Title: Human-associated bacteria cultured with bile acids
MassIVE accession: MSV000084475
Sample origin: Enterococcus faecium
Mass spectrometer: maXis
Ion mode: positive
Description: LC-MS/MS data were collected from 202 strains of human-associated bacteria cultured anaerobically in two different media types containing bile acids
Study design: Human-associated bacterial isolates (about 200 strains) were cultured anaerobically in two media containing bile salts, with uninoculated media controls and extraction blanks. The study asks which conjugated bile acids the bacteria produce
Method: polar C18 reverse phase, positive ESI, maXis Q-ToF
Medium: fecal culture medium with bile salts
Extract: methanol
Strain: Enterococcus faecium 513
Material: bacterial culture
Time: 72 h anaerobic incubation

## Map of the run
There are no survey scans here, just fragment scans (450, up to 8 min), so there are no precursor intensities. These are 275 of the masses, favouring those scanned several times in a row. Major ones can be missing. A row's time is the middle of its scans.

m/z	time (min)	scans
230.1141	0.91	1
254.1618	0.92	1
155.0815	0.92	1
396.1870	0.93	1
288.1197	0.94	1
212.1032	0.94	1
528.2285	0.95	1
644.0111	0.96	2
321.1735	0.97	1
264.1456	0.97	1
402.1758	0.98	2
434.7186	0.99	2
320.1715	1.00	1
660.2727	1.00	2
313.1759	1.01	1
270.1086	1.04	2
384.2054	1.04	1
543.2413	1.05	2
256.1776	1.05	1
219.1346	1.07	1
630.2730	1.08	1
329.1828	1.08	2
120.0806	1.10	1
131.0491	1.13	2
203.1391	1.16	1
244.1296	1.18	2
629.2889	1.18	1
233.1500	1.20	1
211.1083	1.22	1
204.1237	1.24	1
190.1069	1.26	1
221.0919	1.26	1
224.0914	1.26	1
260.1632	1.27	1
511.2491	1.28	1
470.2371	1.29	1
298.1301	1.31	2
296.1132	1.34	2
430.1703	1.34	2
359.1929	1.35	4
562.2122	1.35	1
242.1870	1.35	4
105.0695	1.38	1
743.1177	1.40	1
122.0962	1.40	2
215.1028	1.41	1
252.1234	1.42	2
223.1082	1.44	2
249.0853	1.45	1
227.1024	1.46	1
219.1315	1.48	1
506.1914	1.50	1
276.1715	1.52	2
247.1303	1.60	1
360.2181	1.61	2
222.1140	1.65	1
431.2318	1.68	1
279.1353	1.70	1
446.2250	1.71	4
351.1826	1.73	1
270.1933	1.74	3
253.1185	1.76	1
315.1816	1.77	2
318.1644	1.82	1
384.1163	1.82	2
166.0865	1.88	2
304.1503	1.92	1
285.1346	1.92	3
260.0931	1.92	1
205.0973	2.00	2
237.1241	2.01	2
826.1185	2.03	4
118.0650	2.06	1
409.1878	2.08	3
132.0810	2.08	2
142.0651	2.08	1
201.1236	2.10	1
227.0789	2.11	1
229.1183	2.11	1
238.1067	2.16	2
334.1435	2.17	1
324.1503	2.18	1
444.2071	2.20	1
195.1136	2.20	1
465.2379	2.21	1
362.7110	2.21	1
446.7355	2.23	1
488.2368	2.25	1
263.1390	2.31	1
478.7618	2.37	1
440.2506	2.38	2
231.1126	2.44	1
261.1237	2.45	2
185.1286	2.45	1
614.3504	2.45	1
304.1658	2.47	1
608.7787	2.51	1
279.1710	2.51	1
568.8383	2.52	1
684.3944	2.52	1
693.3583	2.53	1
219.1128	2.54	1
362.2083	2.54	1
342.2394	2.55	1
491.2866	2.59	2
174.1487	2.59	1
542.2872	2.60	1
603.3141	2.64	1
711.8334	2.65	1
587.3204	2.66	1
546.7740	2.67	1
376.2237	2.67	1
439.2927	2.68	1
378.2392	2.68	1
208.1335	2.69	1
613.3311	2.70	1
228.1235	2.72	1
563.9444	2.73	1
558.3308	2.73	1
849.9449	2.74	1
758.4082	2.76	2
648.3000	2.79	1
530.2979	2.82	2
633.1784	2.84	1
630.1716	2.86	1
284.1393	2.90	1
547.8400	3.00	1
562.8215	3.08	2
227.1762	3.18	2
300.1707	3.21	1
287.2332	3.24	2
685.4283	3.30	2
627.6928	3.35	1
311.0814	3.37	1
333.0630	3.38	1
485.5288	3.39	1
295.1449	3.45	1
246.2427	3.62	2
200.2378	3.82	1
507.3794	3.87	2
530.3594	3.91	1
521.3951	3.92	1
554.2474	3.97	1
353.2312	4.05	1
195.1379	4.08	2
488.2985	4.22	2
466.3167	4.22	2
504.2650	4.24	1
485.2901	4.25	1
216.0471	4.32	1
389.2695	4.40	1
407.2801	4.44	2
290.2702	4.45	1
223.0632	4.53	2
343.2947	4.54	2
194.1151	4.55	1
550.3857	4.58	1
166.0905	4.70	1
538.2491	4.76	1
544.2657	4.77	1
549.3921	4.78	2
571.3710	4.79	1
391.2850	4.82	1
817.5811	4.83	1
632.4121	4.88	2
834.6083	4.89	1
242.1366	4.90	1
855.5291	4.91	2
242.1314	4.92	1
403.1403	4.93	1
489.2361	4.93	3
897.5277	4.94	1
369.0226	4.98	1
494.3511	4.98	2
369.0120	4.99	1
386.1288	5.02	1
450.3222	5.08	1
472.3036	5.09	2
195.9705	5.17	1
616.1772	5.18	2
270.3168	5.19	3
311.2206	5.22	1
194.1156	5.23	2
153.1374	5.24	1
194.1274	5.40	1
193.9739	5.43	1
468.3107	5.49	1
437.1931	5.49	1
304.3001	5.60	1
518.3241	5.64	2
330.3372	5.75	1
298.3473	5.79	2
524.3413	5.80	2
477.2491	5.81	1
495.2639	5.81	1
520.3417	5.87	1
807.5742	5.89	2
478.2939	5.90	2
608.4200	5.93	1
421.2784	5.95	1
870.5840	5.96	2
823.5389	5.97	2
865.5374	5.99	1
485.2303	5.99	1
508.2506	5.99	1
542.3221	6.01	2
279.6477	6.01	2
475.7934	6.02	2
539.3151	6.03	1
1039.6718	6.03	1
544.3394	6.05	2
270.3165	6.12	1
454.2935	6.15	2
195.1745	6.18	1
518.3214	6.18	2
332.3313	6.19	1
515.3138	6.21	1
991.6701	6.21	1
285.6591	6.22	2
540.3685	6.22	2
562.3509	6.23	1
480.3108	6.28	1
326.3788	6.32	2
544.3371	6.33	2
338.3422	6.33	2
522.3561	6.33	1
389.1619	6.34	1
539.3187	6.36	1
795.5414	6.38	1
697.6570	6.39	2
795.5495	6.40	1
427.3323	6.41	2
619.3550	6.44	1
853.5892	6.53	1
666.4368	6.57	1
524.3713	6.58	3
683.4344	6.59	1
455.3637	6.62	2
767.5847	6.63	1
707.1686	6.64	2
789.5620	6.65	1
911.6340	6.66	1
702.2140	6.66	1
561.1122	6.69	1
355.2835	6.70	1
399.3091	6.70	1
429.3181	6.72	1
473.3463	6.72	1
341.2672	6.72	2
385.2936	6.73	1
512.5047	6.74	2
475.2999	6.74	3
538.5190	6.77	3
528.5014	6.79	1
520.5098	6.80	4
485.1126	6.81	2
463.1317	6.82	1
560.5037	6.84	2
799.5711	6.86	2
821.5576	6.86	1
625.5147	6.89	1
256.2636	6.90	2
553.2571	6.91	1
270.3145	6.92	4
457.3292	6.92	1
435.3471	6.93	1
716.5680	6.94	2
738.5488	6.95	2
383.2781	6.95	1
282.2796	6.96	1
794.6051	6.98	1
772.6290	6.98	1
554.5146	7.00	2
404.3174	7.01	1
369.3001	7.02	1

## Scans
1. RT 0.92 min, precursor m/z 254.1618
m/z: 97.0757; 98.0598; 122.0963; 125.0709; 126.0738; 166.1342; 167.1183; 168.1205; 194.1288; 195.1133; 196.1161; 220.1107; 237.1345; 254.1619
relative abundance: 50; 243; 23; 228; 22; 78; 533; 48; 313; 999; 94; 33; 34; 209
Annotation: Tentatively Verpacamide A, NC(N)=NCCCC1NC(=O)C2CCCN2C1=O or a related isomer (C11H19N5O2, [M+H]+). Class: Carboxylic acids and derivatives.
Annotated peaks: m/z 97.0757 C5H9N2+; m/z 98.0598 C5H8NO+; m/z 125.0709 C6H9N2O+; m/z 166.1342 C9H16N3+ (loss of C2H4N2O2); m/z 167.1183 C9H15N2O+ (loss of C2H5N3O); m/z 194.1288 C10H16N3O+ (loss of CH4N2O); m/z 195.1133 C10H15N2O2+ (loss of CH5N3); m/z 254.1619 precursor

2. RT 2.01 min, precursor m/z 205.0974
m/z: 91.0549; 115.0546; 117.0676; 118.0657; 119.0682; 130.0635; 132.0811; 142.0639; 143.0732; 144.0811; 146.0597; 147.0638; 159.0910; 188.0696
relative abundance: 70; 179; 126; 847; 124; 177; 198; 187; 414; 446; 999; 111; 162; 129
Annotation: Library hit: Tryptophan; C11H12N2O2; [M+H]+; NC(Cc1c[nH]c2ccccc12)C(=O)O. (Organoheterocyclic compounds / Indoles and derivatives).
Annotated peaks: m/z 91.0549 C7H7+; m/z 115.0546 C9H7+ (loss of C2H6N2O2); m/z 118.0657 C8H8N+ from *c1c[nH]c2ccccc12; m/z 132.0811 C9H10N+ from *Cc1c[nH]c2ccccc12; m/z 143.0732 C10H9N+•; m/z 144.0811 C10H10N+ (loss of CH3NO2); m/z 146.0597 C9H8NO+ (loss of C2H5NO); m/z 159.0910 C10H11N2+ tryptophan immonium; m/z 188.0696 C11H10NO2+ (loss of NH3)

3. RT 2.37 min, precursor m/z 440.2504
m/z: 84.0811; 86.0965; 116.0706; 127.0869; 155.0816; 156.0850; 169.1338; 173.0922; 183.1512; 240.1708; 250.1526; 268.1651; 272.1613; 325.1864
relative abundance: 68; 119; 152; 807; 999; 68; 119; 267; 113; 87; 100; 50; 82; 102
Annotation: Tentatively CC(C)CC(NC(=O)C1CCCN1C(=O)CN)C(=O)NCC(=O)N1CCCC1C(=O)O or a related isomer (C20H33N5O6, [M+H]+). Class: Polypeptides.
Annotated peaks: m/z 84.0811 C5H10N+; m/z 86.0965 C5H12N+; m/z 116.0706 C5H10NO2+; m/z 127.0869 C6H11N2O+; m/z 155.0816 C7H11N2O2+; m/z 169.1338 C9H17N2O+; m/z 173.0922 C7H13N2O3+; m/z 240.1708 C12H22N3O2+; m/z 268.1651 C13H22N3O3+; m/z 325.1864 C15H25N4O4+
Chance of each structure for C20H33N5O6 [M+H]+: 0.39 CC(C)CC(NC(=O)C1CCCN1C(=O)CN)C(=O)NCC(=O)N1CCCC1C(=O)O; 0.15 CCC(C)C(NC(=O)C1CCCN1C(=O)CN)C(=O)NCC(=O)N1CCCC1C(=O)O; 0.46 none of these

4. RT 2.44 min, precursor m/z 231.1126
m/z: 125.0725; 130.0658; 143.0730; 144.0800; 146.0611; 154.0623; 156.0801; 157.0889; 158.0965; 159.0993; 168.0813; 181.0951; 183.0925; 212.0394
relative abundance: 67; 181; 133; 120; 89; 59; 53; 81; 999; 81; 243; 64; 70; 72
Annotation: Likely Tetrahydroharman-3-carboxylic acid, CC1NC(C(=O)O)Cc2c1[nH]c1ccccc21 (C13H14N2O2, [M+H]+). Class: Harmala alkaloids.
Annotated peaks: m/z 130.0658 C9H8N+ indolylmethyl (quinolinium); m/z 143.0730 C10H9N+•; m/z 144.0800 C10H10N+ (loss of C3H5NO2); m/z 156.0801 C11H10N+ (loss of C2H5NO2); m/z 158.0965 C11H12N+ (loss of C2H3NO2); m/z 168.0813 C12H10N+ (loss of CH5NO2); m/z 183.0925 C12H11N2+ (loss of CH4O2)
Chance of each structure for C13H14N2O2 [M+H]+: 0.70 Tetrahydroharman-3-carboxylic acid, CC1NC(C(=O)O)Cc2c1[nH]c1ccccc21; 0.04 CC1c2c([nH]c3ccccc23)CNC1C(=O)O; 0.26 none of these

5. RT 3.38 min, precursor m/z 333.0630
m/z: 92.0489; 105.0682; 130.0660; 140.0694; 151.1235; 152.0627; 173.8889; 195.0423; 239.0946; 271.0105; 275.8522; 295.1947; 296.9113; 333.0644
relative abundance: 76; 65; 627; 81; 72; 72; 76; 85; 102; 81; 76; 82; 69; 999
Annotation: [M+Na]+ of C12H14N4O4S; best candidate, uncertain: Sulfadimethoxine, COc1cc(NS(=O)(=O)c2ccc(N)cc2)nc(OC)n1. Another ion of the same compound would help confirm this.
Annotated peaks: m/z 92.0489 C6H6N+; m/z 130.0660 C9H8N+; m/z 140.0694 C5H8N4O+•; m/z 333.0644 precursor

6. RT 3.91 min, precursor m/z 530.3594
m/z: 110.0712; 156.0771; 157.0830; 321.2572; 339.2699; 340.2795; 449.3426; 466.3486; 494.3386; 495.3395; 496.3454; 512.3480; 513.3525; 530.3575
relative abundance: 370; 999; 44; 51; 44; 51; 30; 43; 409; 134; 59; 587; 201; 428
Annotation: Putatively His-DCA (C30H47N3O5, [M+H]+): CC(CCC(=O)NC(Cc1c[nH]cn1)C(=O)O)C1CCC2C3CCC4CC(O)CCC4(C)C3CC(O)C12C The spectrum does not separate it from His-CDCA (CC(CCC(=O)NC(Cc1c[nH]cn1)C(=O)O)C1CCC2C3C(O)CC4CC(O)CCC4(C)C3CCC12C).
Annotated peaks: m/z 110.0712 C5H8N3+; m/z 156.0771 C6H10N3O2+; m/z 321.2572 C24H33+; m/z 494.3386 C30H44N3O3+ (loss of 2 H2O); m/z 512.3480 C30H46N3O4+ (loss of H2O); m/z 530.3575 precursor

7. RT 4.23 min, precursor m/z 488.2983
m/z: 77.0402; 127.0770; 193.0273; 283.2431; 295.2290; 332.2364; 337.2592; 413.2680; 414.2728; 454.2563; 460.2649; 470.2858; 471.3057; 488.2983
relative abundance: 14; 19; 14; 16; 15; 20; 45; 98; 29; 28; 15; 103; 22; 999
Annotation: Tentatively glycocholic acid, CC(CCC(=O)NCC(=O)O)C1CCC2C3C(O)CC4CC(O)CCC4(C)C3CC(O)C12C or a related isomer (C26H43NO6, [M+Na]+). Class: Steroids and steroid derivatives.
Annotated peaks: m/z 332.2364 C24H30N+; m/z 337.2592 C17H37O6+; m/z 413.2680 C26H37O4+; m/z 470.2858 C26H41NNaO5+ (loss of H2O); m/z 488.2983 precursor
Chance of each structure for C26H43NO6 [M+Na]+: 0.11 glycocholic acid, CC(CCC(=O)NCC(=O)O)C1CCC2C3C(O)CC4CC(O)CCC4(C)C3CC(O)C12C; 0.06 CC(CCC(=O)NCC(=O)O)C1CCC2C3CC(O)C4CC(O)CCC4(C)C3CC(O)C12C; 0.04 CC(CCC(=O)O)C1CCC2C3C(O)CC4CC(OC(=O)CN)CCC4(C)C3CC(O)C12C; 0.04 CC(CCC(=O)NCC(=O)O)C1CCC2C3(O)CCC4CC(O)CCC4(C)C3CC(O)C12C; 0.03 glycohyocholic acid, CC(CCC(=O)NCC(=O)O)C1CCC2C3C(O)C(O)C4CC(O)CCC4(C)C3CCC12C; 0.72 none of these

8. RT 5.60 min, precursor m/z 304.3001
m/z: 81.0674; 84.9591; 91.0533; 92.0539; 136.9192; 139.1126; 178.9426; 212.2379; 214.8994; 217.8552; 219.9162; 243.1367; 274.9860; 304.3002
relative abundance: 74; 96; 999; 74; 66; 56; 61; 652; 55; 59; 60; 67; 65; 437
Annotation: Likely Benzododecinium, CCCCCCCCCCCC[N+](C)(C)Cc1ccccc1 or a close isomer (C21H38N, [M]+). Class: Benzene and substituted derivatives. This scan alone may not settle the call.
Annotated peaks: m/z 91.0533 C7H7+; m/z 212.2379 C14H30N+ (loss of C7H8); m/z 304.3002 precursor

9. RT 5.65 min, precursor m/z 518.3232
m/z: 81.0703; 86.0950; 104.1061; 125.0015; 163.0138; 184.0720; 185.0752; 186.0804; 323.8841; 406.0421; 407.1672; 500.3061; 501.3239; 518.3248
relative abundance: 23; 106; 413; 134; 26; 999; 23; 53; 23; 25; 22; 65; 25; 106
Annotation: Fragments are those of a lysophosphatidylcholine. Mass fits LPC 18:3, C26H48NO7P, as [M+H]+.
Annotated peaks: m/z 104.1061 C5H14NO+; m/z 518.3248 precursor

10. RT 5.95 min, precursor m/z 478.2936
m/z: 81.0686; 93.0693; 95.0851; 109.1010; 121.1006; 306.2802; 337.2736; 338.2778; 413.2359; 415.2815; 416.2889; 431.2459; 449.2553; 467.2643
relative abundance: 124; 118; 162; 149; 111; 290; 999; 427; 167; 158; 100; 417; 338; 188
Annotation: Lipid: LPE 18:2 (C23H44NO7P, [M+H]+).
Annotated peaks: m/z 93.0693 C7H9+; m/z 95.0851 C7H11+; m/z 109.1010 C8H13+; m/z 121.1006 C9H13+; m/z 337.2736 C21H37O3+

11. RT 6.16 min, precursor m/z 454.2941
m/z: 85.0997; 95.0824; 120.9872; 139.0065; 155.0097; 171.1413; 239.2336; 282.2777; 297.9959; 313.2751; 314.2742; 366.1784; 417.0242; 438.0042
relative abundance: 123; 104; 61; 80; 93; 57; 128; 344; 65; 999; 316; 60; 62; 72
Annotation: Lipid: LPE 16:0 (C21H44NO7P, [M+H]+).
Annotated peaks: m/z 155.0097 C3H8O5P+

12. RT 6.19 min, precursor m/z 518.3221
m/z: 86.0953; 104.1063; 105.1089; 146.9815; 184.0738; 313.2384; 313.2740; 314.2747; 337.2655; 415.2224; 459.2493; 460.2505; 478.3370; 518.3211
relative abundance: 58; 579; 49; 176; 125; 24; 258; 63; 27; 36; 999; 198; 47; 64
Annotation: [M+Na]+ of LPC 16:0, C24H50NO7P.
Annotated peaks: m/z 104.1063 C5H14NO+; m/z 146.9815 C2H5NaO4P+; m/z 313.2740 C19H37O3+; m/z 459.2493 C21H41NaO7P+ (loss of C3H9N); m/z 518.3211 precursor

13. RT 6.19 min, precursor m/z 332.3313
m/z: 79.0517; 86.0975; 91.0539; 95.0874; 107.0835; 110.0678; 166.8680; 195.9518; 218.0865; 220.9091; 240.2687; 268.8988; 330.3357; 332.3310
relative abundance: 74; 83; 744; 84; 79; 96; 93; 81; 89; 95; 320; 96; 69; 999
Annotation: Likely Benzyl-dimethyl-tetradecylammonium, CCCCCCCCCCCCCC[N+](C)(C)Cc1ccccc1 or a close isomer (C23H42N, [M]+). Class: Benzene and substituted derivatives.
Annotated peaks: m/z 91.0539 C7H7+; m/z 240.2687 C16H34N+ (loss of C7H8); m/z 332.3310 precursor
Chance of each structure for C23H42N [M]+: 0.38 Benzyl-dimethyl-tetradecylammonium, CCCCCCCCCCCCCC[N+](C)(C)Cc1ccccc1; 0.04 benzyl-dodecyl-methyl-propylazanium, CCCCCCCCCCCC[N+](C)(CCC)Cc1ccccc1; 0.58 none of these

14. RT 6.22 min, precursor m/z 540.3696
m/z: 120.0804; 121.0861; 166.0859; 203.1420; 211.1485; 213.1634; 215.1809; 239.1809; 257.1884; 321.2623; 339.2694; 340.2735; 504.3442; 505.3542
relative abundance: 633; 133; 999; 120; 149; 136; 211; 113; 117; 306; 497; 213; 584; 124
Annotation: Likely Phe-DCA, CC(CCC(=O)NC(Cc1ccccc1)C(=O)O)C1CCC2C3CCC4CC(O)CCC4(C)C3CC(O)C12C (C33H49NO5, [M+H]+). Class: Steroids and steroid derivatives.
Annotated peaks: m/z 120.0804 C8H10N+ phenylalanine immonium; m/z 166.0859 C9H12NO2+ from *NC(Cc1ccccc1)C(=O)O; m/z 203.1420 C14H19O+; m/z 211.1485 C16H19+; m/z 213.1634 C16H21+; m/z 321.2623 C17H37O5+; m/z 505.3542 C33H47NO3+•
Chance of each structure for C33H49NO5 [M+H]+: 0.71 Phe-DCA, CC(CCC(=O)NC(Cc1ccccc1)C(=O)O)C1CCC2C3CCC4CC(O)CCC4(C)C3CC(O)C12C; 0.04 Phenylalanine conjugated chenodeoxycholic acid, CC(CCC(=O)NC(Cc1ccccc1)C(=O)O)C1CCC2C3C(O)CC4CC(O)CCC4(C)C3CCC12C; 0.25 none of these

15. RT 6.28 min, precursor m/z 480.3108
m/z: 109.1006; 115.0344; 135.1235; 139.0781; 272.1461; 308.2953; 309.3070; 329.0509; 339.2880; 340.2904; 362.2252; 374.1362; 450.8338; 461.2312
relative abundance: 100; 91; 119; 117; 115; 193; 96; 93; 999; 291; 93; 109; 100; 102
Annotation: Fragments are those of a lysophosphatidylethanolamine. Mass fits LPE 18:1, C23H46NO7P, as [M+H]+. Double-bond position and branching are not determined.
Annotated peaks: m/z 109.1006 C8H13+; m/z 308.2953 C20H38NO+; m/z 339.2880 C21H39O3+

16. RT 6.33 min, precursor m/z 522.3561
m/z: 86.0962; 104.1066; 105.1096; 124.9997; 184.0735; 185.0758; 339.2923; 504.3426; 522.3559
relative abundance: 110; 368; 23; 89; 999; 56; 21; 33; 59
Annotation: Lipid: LPC 18:1 (C26H52NO7P, [M+H]+).
Annotated peaks: m/z 86.0962 C5H12N+; m/z 104.1066 C5H14NO+; m/z 124.9997 C2H6O4P+; m/z 184.0735 C5H15NO4P+; m/z 522.3559 precursor

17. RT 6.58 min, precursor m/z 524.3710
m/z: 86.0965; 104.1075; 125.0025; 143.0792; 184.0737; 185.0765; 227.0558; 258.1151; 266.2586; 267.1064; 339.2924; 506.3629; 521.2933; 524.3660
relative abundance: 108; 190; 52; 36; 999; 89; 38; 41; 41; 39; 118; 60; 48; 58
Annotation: [M+H]+ of LPC 18:0, C26H54NO7P (rule-based lipid annotation). The spectrum gives chain length, not branching or attachment site.
Annotated peaks: m/z 86.0965 C5H12N+; m/z 104.1075 C5H14NO+; m/z 184.0737 C5H15NO4P+; m/z 339.2924 C24H37N+•; m/z 524.3660 precursor

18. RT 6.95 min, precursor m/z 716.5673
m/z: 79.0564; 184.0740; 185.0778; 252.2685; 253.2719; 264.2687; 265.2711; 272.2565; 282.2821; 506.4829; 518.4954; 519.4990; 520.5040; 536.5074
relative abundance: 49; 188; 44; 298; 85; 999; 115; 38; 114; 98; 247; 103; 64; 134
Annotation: Likely the lipid HexCer 34:1;O3 (C40H77NO9, [M+H]+). This scan alone may not settle the call.
Annotated peaks: m/z 252.2685 C17H34N+; m/z 264.2687 C18H34N+

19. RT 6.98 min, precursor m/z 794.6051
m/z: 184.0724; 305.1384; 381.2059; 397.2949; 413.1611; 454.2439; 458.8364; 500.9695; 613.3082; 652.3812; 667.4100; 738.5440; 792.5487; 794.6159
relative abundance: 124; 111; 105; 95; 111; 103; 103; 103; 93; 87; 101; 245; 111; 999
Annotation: [M+H]+ of PC O-38:5, C46H84NO7P (rule-based lipid annotation).
Annotated peaks: m/z 184.0724 C5H15NO4P+; m/z 381.2059 C24H29O4+; m/z 738.5440 C42H77NO7P+ (loss of C4H8)

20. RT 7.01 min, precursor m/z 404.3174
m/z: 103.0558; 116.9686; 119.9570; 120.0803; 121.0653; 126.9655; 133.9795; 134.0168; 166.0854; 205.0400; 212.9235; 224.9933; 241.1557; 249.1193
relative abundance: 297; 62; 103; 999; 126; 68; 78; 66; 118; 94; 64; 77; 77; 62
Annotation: Likely Phe-C16:0, CCCCCCCCCCCCCCCC(=O)NC(Cc1ccccc1)C(=O)O or a close isomer (C25H41NO3, [M+H]+). Class: Carboxylic acids and derivatives.
Annotated peaks: m/z 120.0803 C8H10N+; m/z 121.0653 C8H9O+; m/z 166.0854 C9H12NO2+
Chance of each structure for C25H41NO3 [M+H]+: 0.44 Phe-C16:0, CCCCCCCCCCCCCCCC(=O)NC(Cc1ccccc1)C(=O)O; 0.04 PABA-C18:0, CCCCCCCCCCCCCCCCCC(=O)Nc1ccc(C(=O)O)cc1; 0.52 none of these

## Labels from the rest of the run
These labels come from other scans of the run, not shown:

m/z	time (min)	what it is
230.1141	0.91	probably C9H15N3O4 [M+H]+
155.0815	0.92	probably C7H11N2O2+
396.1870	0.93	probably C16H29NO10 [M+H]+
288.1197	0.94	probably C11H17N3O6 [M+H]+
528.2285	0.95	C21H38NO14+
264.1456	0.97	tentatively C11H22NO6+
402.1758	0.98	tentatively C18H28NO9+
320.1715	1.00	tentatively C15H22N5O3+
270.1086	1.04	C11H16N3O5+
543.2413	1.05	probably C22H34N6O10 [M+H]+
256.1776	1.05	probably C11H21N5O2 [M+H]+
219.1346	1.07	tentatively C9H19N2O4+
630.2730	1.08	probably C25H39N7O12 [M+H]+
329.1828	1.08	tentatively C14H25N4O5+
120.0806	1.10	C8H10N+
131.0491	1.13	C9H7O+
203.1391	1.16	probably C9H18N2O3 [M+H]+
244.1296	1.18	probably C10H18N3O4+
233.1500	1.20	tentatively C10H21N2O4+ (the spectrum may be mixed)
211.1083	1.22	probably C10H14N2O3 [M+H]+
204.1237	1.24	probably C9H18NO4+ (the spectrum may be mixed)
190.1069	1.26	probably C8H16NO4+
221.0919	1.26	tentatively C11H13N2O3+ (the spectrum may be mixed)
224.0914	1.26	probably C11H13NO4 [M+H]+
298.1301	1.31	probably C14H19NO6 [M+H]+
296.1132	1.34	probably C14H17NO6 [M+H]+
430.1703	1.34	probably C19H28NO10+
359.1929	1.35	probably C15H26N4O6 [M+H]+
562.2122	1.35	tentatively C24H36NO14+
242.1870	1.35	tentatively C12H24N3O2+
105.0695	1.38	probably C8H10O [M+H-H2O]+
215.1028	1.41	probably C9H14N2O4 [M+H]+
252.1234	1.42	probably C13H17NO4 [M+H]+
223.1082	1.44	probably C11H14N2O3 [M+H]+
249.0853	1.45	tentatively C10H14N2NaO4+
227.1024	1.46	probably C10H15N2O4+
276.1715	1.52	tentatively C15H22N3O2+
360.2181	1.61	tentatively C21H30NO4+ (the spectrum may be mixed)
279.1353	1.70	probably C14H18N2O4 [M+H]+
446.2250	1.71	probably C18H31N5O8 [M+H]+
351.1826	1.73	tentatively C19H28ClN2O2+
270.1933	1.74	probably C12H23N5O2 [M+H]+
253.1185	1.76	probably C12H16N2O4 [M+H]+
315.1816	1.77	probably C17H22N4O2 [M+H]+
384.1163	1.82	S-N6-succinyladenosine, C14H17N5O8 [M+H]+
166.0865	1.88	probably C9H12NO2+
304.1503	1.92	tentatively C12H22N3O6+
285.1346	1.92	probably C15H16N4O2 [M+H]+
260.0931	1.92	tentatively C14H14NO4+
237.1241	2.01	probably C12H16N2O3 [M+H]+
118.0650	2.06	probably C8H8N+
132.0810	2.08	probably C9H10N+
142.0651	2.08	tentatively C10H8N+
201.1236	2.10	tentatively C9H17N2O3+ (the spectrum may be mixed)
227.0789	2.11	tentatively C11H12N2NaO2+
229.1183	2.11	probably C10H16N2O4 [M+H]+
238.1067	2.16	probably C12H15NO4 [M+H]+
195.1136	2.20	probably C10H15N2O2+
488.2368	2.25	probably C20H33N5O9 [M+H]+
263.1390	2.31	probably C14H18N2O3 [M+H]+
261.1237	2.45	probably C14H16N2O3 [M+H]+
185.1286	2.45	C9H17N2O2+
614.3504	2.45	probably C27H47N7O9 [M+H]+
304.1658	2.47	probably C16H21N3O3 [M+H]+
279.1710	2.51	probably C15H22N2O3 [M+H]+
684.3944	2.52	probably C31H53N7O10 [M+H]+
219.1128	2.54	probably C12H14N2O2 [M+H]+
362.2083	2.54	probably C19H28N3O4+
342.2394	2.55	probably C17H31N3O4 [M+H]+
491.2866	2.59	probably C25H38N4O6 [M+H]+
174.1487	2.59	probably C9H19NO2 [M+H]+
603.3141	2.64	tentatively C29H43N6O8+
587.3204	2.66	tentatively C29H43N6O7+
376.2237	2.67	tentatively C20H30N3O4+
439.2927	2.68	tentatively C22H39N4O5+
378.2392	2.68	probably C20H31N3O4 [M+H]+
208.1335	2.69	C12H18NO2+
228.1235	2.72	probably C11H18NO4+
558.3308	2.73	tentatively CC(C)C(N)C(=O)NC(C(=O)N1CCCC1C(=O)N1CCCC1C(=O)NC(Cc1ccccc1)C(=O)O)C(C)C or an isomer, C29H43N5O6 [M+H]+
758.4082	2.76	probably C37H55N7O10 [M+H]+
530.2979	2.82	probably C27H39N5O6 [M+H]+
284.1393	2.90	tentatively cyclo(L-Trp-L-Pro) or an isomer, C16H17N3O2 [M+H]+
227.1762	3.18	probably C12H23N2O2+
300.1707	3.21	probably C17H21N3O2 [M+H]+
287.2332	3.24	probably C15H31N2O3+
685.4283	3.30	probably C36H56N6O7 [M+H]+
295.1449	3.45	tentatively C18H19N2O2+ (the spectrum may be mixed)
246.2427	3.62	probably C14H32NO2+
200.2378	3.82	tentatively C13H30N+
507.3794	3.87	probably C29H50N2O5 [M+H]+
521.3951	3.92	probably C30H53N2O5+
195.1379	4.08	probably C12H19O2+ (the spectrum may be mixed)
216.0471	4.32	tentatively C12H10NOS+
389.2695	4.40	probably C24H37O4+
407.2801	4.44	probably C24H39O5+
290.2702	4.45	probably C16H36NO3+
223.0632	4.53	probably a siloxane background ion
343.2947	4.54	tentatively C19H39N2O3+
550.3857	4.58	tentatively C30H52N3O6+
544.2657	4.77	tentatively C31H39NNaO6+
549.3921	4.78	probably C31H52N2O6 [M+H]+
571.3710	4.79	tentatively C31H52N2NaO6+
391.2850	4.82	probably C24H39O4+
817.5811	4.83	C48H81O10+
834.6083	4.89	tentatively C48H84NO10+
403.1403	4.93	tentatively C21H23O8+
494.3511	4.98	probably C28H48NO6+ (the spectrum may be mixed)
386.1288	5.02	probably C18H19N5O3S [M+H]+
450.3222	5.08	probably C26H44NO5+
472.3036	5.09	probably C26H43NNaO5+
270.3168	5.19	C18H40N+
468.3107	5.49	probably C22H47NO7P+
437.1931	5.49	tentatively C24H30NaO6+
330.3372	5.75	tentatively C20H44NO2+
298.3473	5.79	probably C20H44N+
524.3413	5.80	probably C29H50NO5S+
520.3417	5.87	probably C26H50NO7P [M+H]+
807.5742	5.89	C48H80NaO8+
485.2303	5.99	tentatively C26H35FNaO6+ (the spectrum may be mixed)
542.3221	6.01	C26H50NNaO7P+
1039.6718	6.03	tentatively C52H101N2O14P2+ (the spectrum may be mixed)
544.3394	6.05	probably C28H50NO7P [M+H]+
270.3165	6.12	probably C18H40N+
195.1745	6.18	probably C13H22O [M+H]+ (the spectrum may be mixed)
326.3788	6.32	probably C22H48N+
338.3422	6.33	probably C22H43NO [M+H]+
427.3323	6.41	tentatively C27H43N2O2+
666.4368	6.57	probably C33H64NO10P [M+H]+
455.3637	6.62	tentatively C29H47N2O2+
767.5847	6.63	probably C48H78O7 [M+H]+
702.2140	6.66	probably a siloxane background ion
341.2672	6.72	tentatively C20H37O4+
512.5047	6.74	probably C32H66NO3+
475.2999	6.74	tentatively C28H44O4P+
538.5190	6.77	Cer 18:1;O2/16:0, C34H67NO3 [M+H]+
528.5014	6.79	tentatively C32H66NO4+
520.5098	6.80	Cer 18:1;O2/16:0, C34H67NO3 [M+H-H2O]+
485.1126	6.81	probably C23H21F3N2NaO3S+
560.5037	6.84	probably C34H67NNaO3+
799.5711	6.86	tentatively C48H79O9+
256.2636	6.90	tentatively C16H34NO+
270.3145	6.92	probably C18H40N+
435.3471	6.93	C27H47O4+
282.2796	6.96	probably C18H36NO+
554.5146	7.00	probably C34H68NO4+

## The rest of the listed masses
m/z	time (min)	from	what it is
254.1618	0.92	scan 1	tentatively Verpacamide A or an isomer, C11H19N5O2 [M+H]+
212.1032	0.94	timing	probably [M+H-H2O]+ of the molecule that gives 230.1141 (C9H15N3O4)
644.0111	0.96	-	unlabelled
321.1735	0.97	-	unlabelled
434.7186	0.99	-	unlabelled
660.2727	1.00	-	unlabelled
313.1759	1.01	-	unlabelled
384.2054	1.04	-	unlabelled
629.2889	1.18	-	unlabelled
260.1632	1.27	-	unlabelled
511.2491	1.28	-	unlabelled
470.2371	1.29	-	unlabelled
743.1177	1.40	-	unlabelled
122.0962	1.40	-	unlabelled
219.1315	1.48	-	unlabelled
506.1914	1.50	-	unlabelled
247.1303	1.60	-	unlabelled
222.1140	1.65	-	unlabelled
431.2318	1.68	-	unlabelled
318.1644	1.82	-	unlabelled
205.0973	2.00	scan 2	putatively Tryptophan, C11H12N2O2 [M+H]+
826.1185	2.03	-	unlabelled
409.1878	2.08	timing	probably [2M+H]+ of the molecule that gives 205.0973 (putatively Tryptophan)
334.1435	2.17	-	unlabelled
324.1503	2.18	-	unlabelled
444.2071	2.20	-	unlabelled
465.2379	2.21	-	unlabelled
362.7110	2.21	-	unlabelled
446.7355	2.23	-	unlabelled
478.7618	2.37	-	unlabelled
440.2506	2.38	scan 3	tentatively CC(C)CC(NC(=O)C1CCCN1C(=O)CN)C(=O)NCC(=O)N1CCCC1C(=O)O or an isomer, C20H33N5O6 [M+H]+
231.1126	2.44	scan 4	likely Tetrahydroharman-3-carboxylic acid, C13H14N2O2 [M+H]+
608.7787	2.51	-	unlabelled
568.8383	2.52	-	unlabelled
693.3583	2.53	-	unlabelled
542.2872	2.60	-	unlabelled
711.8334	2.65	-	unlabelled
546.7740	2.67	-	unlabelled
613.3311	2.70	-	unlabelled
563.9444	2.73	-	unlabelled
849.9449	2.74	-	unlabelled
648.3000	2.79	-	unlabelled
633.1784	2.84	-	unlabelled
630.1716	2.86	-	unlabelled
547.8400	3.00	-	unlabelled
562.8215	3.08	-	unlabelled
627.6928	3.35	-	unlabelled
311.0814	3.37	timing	probably [M+H]+ of the molecule that gives 333.0630 (tentatively Sulfadimethoxine), often an added standard
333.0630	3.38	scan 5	tentatively Sulfadimethoxine, C12H14N4O4S [M+Na]+, often an added standard
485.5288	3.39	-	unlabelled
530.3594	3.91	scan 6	putatively His-DCA or an isomer, C30H47N3O5 [M+H]+
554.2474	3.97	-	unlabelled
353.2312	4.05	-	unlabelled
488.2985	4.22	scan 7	tentatively glycocholic acid or an isomer, C26H43NO6 [M+Na]+
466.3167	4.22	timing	probably [M+H]+ of the molecule that gives 488.2985 (tentatively glycocholic acid or an isomer)
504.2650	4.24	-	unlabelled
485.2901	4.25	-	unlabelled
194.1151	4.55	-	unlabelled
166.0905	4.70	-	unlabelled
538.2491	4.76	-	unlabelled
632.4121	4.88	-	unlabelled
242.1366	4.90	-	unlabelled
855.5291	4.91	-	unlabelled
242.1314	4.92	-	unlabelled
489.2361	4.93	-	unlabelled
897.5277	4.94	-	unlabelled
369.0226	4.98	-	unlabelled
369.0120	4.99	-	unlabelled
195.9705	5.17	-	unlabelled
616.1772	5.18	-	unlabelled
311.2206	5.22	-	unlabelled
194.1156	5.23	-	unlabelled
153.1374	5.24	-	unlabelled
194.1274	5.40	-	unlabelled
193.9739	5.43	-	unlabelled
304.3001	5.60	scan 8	likely Benzododecinium or an isomer, C21H38N [M]+, usually a lab contaminant
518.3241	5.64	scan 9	LPC 18:3, C26H48NO7P [M+H]+
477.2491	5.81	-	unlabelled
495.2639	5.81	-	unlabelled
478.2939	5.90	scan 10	LPE 18:2, C23H44NO7P [M+H]+
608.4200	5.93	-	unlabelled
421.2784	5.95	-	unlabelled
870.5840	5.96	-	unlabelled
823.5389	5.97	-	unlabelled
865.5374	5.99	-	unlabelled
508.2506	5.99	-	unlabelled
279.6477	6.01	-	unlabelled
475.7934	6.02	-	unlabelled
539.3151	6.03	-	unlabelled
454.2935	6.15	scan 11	LPE 16:0, C21H44NO7P [M+H]+
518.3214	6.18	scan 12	LPC 16:0, C24H50NO7P [M+Na]+
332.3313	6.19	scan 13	likely Benzyl-dimethyl-tetradecylammonium or an isomer, C23H42N [M]+, usually a lab contaminant
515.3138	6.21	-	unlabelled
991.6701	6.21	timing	probably [2M+H]+ of the molecule that gives 518.3214 (LPC 16:0)
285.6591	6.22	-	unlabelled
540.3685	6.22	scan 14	likely Phe-DCA, C33H49NO5 [M+H]+
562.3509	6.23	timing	probably [M+Na]+ of the molecule that gives 540.3685 (likely Phe-DCA)
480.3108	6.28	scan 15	LPE 18:1, C23H46NO7P [M+H]+
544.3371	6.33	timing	probably [M+Na]+ of the molecule that gives 522.3561 (LPC 18:1)
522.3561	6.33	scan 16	LPC 18:1, C26H52NO7P [M+H]+
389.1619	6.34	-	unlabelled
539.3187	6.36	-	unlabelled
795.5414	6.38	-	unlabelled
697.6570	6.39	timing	probably [2M+Na]+ of the molecule that gives 338.3422 (C22H43NO)
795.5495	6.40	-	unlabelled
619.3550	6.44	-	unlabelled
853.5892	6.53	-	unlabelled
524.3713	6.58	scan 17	LPC 18:0, C26H54NO7P [M+H]+
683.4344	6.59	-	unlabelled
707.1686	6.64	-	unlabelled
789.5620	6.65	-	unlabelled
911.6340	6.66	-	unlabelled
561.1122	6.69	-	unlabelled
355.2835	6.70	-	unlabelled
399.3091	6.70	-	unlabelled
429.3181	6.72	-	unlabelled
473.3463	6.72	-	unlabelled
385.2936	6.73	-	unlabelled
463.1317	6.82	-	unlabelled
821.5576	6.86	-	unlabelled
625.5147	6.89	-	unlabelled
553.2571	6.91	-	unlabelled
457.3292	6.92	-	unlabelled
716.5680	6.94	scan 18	likely HexCer 34:1;O3, C40H77NO9 [M+H]+
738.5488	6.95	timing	probably [M+Na]+ of the molecule that gives 716.5680 (likely HexCer 34:1;O3)
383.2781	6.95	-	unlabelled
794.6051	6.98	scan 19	PC O-38:5, C46H84NO7P [M+H]+
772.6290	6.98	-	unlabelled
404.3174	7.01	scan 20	likely Phe-C16:0 or an isomer, C25H41NO3 [M+H]+
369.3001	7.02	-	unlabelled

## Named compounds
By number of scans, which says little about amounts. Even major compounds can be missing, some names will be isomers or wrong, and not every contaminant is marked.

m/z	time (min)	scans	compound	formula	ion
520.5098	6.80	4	Cer 18:1;O2/16:0	C34H67NO3	[M+H-H2O]+
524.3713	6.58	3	LPC 18:0	C26H54NO7P	[M+H]+
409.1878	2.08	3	putatively Tryptophan	C11H12N2O2	probably [2M+H]+
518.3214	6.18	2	LPC 16:0	C24H50NO7P	[M+Na]+
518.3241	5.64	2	LPC 18:3	C26H48NO7P	[M+H]+
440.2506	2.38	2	tentatively CC(C)CC(NC(=O)C1CCCN1C(=O)CN)C(=O)NCC(=O)N1CCCC1C(=O)O or an isomer	C20H33N5O6	[M+H]+
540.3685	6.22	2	likely Phe-DCA	C33H49NO5	[M+H]+
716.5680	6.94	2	likely HexCer 34:1;O3	C40H77NO9	[M+H]+
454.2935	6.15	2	LPE 16:0	C21H44NO7P	[M+H]+
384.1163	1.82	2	S-N6-succinyladenosine	C14H17N5O8	[M+H]+
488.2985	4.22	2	tentatively glycocholic acid or an isomer	C26H43NO6	[M+Na]+
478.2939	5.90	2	LPE 18:2	C23H44NO7P	[M+H]+
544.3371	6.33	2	LPC 18:1	C26H52NO7P	probably [M+Na]+
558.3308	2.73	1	tentatively CC(C)C(N)C(=O)NC(C(=O)N1CCCC1C(=O)N1CCCC1C(=O)NC(Cc1ccccc1)C(=O)O)C(C)C or an isomer	C29H43N5O6	[M+H]+
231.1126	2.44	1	likely Tetrahydroharman-3-carboxylic acid	C13H14N2O2	[M+H]+
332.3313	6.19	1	likely Benzyl-dimethyl-tetradecylammonium or an isomer, usually a lab contaminant	C23H42N	[M]+
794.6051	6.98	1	PC O-38:5	C46H84NO7P	[M+H]+
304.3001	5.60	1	likely Benzododecinium or an isomer, usually a lab contaminant	C21H38N	[M]+
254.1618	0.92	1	tentatively Verpacamide A or an isomer	C11H19N5O2	[M+H]+
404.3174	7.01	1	likely Phe-C16:0 or an isomer	C25H41NO3	[M+H]+
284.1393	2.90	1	tentatively cyclo(L-Trp-L-Pro) or an isomer	C16H17N3O2	[M+H]+
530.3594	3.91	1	putatively His-DCA or an isomer	C30H47N3O5	[M+H]+
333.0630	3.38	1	tentatively Sulfadimethoxine, often an added standard	C12H14N4O4S	[M+Na]+
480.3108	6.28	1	LPE 18:1	C23H46NO7P	[M+H]+